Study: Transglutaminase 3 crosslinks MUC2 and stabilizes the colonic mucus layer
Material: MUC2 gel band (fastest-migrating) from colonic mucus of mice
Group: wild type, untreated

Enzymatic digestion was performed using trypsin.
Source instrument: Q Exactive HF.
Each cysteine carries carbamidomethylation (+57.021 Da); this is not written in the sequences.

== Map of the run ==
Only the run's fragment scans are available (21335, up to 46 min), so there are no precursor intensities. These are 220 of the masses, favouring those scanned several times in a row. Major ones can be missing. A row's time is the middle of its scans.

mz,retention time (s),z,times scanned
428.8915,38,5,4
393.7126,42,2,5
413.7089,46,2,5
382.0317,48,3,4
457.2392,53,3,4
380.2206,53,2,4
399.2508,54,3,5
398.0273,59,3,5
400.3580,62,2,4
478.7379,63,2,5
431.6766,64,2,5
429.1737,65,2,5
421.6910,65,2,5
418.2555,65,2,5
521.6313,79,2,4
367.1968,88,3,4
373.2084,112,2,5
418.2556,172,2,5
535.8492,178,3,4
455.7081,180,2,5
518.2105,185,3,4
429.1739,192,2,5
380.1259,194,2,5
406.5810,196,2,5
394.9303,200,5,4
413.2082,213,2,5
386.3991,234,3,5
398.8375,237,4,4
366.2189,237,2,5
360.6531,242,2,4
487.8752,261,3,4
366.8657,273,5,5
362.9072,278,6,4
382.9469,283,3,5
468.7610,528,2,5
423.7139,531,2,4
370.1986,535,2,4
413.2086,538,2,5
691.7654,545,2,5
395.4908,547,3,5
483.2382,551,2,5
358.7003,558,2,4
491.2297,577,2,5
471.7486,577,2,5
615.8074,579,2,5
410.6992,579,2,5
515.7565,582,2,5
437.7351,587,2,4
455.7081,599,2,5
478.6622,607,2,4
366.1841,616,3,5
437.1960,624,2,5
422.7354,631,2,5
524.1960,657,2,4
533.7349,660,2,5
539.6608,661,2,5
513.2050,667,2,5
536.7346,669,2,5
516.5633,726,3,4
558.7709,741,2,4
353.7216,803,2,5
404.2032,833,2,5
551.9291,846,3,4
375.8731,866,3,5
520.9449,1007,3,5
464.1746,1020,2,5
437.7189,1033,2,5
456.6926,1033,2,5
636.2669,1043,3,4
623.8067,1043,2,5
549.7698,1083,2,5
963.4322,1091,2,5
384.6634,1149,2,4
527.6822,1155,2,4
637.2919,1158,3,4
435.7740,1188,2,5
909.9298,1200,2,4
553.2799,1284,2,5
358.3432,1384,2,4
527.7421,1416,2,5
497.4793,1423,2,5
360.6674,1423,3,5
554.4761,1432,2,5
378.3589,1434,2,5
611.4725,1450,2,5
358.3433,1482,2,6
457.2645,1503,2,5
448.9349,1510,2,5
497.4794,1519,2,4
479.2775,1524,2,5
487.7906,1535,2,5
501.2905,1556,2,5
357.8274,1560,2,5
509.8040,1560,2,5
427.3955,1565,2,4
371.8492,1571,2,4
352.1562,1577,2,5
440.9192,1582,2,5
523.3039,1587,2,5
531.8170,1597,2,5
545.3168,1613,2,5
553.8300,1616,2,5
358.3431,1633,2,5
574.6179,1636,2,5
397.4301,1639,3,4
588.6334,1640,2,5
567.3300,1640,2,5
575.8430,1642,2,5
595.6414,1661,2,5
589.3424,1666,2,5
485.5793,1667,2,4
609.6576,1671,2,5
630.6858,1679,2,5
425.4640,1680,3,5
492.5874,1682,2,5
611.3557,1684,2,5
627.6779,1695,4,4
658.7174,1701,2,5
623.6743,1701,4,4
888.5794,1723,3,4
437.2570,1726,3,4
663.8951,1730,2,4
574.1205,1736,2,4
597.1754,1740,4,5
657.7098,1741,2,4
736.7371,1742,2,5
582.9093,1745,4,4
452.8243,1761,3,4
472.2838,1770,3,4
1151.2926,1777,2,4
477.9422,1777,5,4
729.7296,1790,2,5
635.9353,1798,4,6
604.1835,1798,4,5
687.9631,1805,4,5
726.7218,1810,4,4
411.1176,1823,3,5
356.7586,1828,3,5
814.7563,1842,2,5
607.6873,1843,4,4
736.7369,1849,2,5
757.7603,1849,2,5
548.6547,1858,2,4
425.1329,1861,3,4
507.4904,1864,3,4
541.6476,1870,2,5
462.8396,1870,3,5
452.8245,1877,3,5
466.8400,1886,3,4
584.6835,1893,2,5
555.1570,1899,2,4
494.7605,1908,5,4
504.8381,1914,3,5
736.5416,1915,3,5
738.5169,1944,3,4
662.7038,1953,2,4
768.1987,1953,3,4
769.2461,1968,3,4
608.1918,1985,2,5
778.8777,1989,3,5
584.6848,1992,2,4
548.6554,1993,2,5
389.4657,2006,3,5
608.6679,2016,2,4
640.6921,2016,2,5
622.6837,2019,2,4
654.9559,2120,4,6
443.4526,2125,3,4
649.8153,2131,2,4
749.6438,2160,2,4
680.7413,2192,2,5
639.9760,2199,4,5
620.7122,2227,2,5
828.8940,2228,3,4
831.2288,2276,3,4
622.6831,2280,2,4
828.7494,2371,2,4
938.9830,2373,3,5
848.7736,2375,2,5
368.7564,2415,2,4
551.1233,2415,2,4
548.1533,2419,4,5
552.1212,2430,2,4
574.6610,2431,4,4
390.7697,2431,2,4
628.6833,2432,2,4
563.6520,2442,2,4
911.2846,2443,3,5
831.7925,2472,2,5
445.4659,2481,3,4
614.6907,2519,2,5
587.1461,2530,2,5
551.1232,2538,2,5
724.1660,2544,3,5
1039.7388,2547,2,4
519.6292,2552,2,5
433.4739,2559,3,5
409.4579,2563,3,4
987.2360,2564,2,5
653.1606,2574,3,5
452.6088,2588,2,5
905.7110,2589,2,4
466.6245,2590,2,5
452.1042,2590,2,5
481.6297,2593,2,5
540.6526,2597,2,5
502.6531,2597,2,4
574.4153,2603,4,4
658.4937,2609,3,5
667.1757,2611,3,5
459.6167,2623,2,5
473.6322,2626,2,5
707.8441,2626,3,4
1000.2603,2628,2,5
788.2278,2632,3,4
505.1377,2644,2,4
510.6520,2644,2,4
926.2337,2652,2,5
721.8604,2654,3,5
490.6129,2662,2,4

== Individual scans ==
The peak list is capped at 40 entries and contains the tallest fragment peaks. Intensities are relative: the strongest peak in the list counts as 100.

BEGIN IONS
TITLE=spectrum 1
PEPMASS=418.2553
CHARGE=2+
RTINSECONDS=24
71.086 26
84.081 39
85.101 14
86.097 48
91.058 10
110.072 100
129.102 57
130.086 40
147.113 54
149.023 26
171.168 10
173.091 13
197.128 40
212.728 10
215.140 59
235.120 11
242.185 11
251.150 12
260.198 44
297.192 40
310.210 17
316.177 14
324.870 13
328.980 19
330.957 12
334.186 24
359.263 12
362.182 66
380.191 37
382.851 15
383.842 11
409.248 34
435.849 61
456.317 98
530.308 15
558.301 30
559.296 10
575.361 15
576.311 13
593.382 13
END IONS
Annotation: 147.113 = y_1 +K | 260.198 = y_2 +L | 359.263 = y_3 +V | 456.317 = y_4 +P | 593.382 = y_5 +H | 297.192 = y_5^2+ | 380.191 = b_3 +ELH | 576.311 = b_5 +PV | 129.102 = y_1-H2O | 130.086 = y_1-NH3 | 242.185 = y_2-H2O | 362.182 = b_3-H2O | 558.301 = b_5-H2O | 215.140 = a_2 | 409.248 = precursor-H2O^2+ | 197.128 = int(PV) | 235.120 = int(HP) | 251.150 = int(LH) | 310.210 = int(PVL) | 334.186 = int(HPV) | 84.081 = imm K-NH3 | 86.097 = imm L/I | 110.072 = imm H
Best match: ELHPVLK
Estimated confidence: probable
Also possible: none
From: Filaggrin-2 (FLG2, Q5D862, Homo sapiens), a common contaminant

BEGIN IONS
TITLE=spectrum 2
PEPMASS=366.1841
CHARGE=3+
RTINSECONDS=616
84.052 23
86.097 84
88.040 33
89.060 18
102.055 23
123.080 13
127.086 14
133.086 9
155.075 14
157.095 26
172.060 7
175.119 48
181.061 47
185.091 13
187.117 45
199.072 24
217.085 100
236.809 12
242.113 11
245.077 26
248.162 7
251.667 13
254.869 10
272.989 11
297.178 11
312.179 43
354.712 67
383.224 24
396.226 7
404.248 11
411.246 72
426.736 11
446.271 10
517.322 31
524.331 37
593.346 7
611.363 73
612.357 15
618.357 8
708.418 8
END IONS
Annotation: 175.119 = y_1 +R | 312.179 = y_2 +H | 411.246 = y_3 +V | 524.331 = y_4 +I | 611.363 = y_5 +S | 708.418 = y_6 +P | 354.712 = y_6^2+ | 383.224 = y_7^2+ +G | 426.736 = y_8^2+ +S | 245.077 = b_2 +DE | 297.178 = y_5-H2O^2+ | 88.040 = a_1 | 217.085 = a_2 | 185.091 = int(PS) | 242.113 = int(SGP) | 86.097 = imm L/I | 102.055 = imm E
Best match: DESGPSIVHR
Estimated confidence: secure
Also possible: none
From: Actin, cytoplasmic 2 (Actg1, P63260) (or a close relative)

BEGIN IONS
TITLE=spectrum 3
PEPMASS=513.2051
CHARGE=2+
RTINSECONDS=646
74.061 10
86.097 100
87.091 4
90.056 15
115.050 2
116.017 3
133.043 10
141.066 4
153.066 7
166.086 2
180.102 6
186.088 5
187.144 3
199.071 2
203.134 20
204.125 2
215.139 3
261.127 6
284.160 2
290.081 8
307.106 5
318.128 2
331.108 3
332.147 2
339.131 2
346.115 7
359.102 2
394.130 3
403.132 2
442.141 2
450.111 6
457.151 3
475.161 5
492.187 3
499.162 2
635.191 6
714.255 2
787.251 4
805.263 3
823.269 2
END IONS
Annotation: 90.056 = y_1 +A | 115.050 = b_2 +GG | 186.088 = b_3 +A | 346.115 = b_4 +C | 475.161 = b_5 +E | 635.191 = b_6 +C | 823.269 = b_8 +ST | 457.151 = b_5-H2O | 805.263 = b_8-H2O | 187.144 = int(TL-CO) | 215.139 = int(TL) | 290.081 = int(CE) | 450.111 = int(CEC) | 74.061 = imm T | 86.097 = imm L/I | 133.043 = imm C(cam)
Best match: GGACECSTLA
Estimated confidence: secure
Also possible: none
From: Mucin-2 (Muc2, Q80Z19)

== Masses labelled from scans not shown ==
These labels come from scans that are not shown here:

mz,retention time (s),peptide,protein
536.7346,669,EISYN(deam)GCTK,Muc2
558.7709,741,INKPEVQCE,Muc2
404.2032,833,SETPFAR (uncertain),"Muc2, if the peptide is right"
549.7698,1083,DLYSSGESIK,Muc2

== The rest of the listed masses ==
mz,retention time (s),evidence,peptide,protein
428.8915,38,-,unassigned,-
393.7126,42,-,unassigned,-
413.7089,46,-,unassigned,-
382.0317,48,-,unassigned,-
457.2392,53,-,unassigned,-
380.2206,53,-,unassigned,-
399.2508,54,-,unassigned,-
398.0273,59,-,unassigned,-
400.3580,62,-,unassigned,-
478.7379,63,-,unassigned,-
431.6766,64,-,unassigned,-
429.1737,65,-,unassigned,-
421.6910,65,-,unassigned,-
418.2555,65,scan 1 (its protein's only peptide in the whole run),ELHPVLK,"FLG2 of Homo sapiens, a contaminant (rests on one peptide)"
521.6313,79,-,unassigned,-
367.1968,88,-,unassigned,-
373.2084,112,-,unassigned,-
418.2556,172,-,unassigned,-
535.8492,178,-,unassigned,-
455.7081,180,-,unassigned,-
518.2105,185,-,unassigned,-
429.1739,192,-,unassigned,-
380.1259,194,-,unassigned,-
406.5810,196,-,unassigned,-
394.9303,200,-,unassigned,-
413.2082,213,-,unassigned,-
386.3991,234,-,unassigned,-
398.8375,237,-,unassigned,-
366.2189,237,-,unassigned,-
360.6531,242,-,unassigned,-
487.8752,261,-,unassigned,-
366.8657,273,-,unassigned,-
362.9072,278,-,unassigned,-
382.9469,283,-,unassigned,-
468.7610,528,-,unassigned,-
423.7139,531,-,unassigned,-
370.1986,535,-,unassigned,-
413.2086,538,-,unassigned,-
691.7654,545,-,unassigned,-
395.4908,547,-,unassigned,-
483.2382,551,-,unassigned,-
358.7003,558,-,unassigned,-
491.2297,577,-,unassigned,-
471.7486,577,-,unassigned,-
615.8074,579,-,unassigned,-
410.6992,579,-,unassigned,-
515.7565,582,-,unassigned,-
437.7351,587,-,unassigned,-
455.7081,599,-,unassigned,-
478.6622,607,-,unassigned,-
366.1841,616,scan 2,DESGPSIVHR,Actg1 (or a close relative)
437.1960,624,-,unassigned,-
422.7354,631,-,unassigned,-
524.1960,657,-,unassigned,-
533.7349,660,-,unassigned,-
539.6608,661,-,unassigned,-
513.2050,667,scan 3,GGACECSTLA,Muc2
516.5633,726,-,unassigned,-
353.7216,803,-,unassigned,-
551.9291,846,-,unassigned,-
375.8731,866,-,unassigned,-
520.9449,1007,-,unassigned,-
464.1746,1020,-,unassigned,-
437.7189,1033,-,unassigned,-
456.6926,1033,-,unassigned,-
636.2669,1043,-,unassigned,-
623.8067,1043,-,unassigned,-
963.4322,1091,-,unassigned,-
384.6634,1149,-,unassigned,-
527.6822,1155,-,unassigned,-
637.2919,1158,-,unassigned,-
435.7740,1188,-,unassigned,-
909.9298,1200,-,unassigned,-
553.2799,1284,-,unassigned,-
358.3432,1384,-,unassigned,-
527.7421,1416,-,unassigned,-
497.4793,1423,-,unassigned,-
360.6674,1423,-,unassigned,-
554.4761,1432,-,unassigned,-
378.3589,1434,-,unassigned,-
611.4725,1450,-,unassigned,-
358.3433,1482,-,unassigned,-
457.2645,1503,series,"probably an ethoxylated polymer, in a series 44.026 Da apart in neutral mass",-
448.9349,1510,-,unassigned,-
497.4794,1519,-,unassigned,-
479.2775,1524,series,"probably an ethoxylated polymer, in a series 44.026 Da apart in neutral mass",-
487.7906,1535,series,"probably an ethoxylated polymer, in a series 44.026 Da apart in neutral mass",-
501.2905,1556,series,"probably an ethoxylated polymer, in a series 44.026 Da apart in neutral mass",-
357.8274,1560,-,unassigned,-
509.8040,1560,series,"probably an ethoxylated polymer, in a series 44.026 Da apart in neutral mass",-
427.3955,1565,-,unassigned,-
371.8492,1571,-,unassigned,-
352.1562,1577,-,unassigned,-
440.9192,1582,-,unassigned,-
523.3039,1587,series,"probably an ethoxylated polymer, in a series 44.026 Da apart in neutral mass",-
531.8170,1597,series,"probably an ethoxylated polymer, in a series 44.026 Da apart in neutral mass",-
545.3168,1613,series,"probably an ethoxylated polymer, in a series 44.026 Da apart in neutral mass",-
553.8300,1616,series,"probably an ethoxylated polymer, in a series 44.026 Da apart in neutral mass",-
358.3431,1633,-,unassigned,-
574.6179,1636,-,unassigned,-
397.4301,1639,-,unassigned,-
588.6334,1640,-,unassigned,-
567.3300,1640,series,"probably an ethoxylated polymer, in a series 44.026 Da apart in neutral mass",-
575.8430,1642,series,"probably an ethoxylated polymer, in a series 44.026 Da apart in neutral mass",-
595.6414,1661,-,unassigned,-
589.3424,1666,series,"probably an ethoxylated polymer, in a series 44.026 Da apart in neutral mass",-
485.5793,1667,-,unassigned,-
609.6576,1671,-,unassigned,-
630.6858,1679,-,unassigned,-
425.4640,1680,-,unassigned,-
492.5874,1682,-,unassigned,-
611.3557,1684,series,"probably an ethoxylated polymer, in a series 44.026 Da apart in neutral mass",-
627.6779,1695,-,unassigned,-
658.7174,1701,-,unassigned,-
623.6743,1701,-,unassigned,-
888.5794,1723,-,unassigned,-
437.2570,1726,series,"probably an ethoxylated polymer, in a series 44.026 Da apart in neutral mass",-
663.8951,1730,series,"probably an ethoxylated polymer, in a series 44.026 Da apart in neutral mass",-
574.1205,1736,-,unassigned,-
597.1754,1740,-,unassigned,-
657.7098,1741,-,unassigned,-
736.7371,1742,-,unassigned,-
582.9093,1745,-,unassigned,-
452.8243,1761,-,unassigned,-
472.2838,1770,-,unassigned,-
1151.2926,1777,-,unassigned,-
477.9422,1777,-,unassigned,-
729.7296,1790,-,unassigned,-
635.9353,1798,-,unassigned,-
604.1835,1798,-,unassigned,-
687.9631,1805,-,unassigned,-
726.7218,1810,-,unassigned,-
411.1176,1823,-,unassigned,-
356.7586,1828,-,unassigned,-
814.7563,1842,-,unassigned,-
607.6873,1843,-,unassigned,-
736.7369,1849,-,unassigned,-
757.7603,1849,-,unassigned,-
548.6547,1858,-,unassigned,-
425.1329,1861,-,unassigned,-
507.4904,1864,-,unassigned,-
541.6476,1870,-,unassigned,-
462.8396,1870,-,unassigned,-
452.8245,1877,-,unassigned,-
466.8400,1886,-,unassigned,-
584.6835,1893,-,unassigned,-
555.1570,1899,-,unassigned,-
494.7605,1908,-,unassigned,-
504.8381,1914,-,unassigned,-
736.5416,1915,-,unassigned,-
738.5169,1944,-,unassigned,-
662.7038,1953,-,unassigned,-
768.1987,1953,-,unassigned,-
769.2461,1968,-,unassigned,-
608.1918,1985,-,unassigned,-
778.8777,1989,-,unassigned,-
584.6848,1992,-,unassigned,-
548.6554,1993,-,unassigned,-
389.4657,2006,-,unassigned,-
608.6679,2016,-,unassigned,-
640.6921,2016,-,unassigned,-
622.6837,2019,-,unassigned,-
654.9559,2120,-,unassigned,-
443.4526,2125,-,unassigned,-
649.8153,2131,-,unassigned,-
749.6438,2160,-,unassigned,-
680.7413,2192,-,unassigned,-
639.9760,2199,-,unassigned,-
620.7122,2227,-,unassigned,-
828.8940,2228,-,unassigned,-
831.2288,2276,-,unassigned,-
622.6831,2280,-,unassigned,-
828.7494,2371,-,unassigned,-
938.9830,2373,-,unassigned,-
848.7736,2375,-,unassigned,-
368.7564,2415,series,"probably an ethoxylated polymer, in a series 44.026 Da apart in neutral mass",-
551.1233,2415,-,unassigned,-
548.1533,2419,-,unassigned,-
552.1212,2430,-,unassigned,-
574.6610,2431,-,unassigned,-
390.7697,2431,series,"probably an ethoxylated polymer, in a series 44.026 Da apart in neutral mass",-
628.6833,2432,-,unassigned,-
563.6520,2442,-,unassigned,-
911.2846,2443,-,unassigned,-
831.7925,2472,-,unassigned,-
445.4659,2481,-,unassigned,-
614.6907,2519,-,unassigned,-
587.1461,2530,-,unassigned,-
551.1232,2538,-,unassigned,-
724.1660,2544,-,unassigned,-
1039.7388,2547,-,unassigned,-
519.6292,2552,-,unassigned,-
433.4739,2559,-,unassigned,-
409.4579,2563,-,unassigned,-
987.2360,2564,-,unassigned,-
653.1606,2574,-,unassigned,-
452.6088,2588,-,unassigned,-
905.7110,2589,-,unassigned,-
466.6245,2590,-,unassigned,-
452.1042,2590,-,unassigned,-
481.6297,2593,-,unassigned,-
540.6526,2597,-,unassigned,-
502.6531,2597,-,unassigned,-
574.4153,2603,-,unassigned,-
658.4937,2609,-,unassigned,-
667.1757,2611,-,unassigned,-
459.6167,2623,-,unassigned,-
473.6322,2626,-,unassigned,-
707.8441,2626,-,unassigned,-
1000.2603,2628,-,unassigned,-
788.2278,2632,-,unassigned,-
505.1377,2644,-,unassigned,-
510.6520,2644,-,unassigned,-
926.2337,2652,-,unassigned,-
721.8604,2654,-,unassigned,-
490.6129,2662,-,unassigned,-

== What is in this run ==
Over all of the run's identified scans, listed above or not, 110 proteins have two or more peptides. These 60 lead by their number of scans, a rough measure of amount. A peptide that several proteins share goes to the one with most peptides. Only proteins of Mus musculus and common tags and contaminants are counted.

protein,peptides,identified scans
"Mucin-2 (Muc2, Q80Z19)",140,284
"Mucin-2 (Fcgbp, E9Q9C6)",47,57
"Keratin, type I cytoskeletal 10 (KRT10, P13645, Homo sapiens), a common contaminant",36,51
"Keratin, type II cytoskeletal 2 epidermal (KRT2, P35908, Homo sapiens), a common contaminant",37,46
"Keratin, type II cytoskeletal 1 (KRT1, P04264, Homo sapiens), a common contaminant",22,36
"AHNAK nucleoprotein (Ahnak, E9Q616)",32,35
"Plectin (Plec, Q9QXS1)",32,33
"Myosin-14 (Myh14, Q6URW6)",23,25
"Keratin, type I cytoskeletal 19 (Krt19, P19001)",19,24
"Keratin, type I cytoskeletal 9 (KRT9, P35527, Homo sapiens), a common contaminant",14,21
"Cytoplasmic dynein 1 heavy chain 1 (Dync1h1, Q9JHU4)",18,18
"Trypsin (P00761, Sus scrofa), a common contaminant",7,18
"Galectin-4 (Lgals4, Q8K419)",13,17
"Actin, cytoplasmic 2 (Actg1, P63260) (or a close relative)",9,17
"Filamin-A (Flna, Q8BTM8)",16,16
"Albumin (Alb, P07724)",11,16
"Spectrin alpha chain, non-erythrocytic 1 (Sptan1, P16546)",15,15
"Myosin-11 (Myh11, O08638)",13,14
"Calcium-activated chloride channel regulator 1 (Clca1, Q9D7Z6)",11,13
"Keratin, type II cytoskeletal 8 (Krt8, P11679)",10,13
"Spectrin beta chain, non-erythrocytic 1 (Sptbn1, Q62261)",12,12
"Transgelin (Tagln, P37804)",8,12
"Myosin-9 (Myh9, Q8VDD5)",11,11
"Clathrin heavy chain 1 (Cltc, Q68FD5)",10,10
"Talin-1 (Tln1, P26039)",9,10
"Annexin A1 (Anxa1, P10107)",9,10
"Elongation factor 1-alpha 1 (Eef1a1, P10126)",6,10
"Albumin (ALB, P02769, Bos taurus), a common contaminant",9,9
"Polyadenylate-binding protein 1 (Pabpc1, P29341)",8,9
"Actin, alpha skeletal muscle (Acta1, P68134) (or a close relative)",5,9
"Keratin, type I cytoskeletal 20 (Krt20, Q9D312)",8,8
"Methanethiol oxidase (Selenbp1, P17563)",7,8
"Beta-globin (Hbb-bs, A8DUK4)",6,8
"Glutamine--fructose-6-phosphate aminotransferase [isomerizing] 1 (Gfpt1, P47856)",7,7
"Keratin, type I cytoskeletal 18 (Krt18, P05784)",7,7
"Catenin alpha-1 (Ctnna1, P26231)",7,7
"Catenin beta-1 (Ctnnb1, Q02248)",7,7
"Keratin, type I cytoskeletal 14 (KRT14, P02533, Homo sapiens), a common contaminant",6,7
"Prelamin-A/C (Lmna, P48678)",6,6
"Tubulin beta-4B chain (Tubb4b, P68372) (or a close relative)",6,6
"Desmoplakin (Dsp, E9Q557)",6,6
"Junction plakoglobin (Jup, Q02257)",6,6
"Filamin-B (Flnb, Q80X90)",6,6
"Desmin (Des, P31001)",6,6
"Histone H1.3 (H1-3, P43277)",5,6
"Hemoglobin subunit alpha (Hba, P01942)",5,6
"Keratin, type II cytoskeletal 5 (KRT5, P13647, Homo sapiens), a common contaminant",5,6
"Alpha-enolase (Eno1, P17182)",4,6
"Keratin, type II cytoskeletal 7 (Krt7, Q9DCV7)",5,5
"Annexin A6 (Anxa6, P14824)",5,5
"Ribosome-binding protein 1 (Rrbp1, Q99PL5)",5,5
"Mucin-4 (Muc4, Q8JZM8)",4,5
"Heterogeneous nuclear ribonucleoprotein U (Hnrnpu, Q8VEK3)",4,4
"LIM domain and actin-binding protein 1 (Lima1, Q9ERG0)",4,4
"Villin-1 (Vil1, Q62468)",4,4
"Epiplakin (Eppk1, Q8R0W0)",4,4
"Ras GTPase-activating-like protein IQGAP2 (Iqgap2, Q3UQ44)",4,4
"Annexin A11 (Anxa11, P97384)",4,4
"Small ribosomal subunit protein uS3 (Rps3, P62908)",4,4
"Calponin-1 (Cnn1, Q08091)",4,4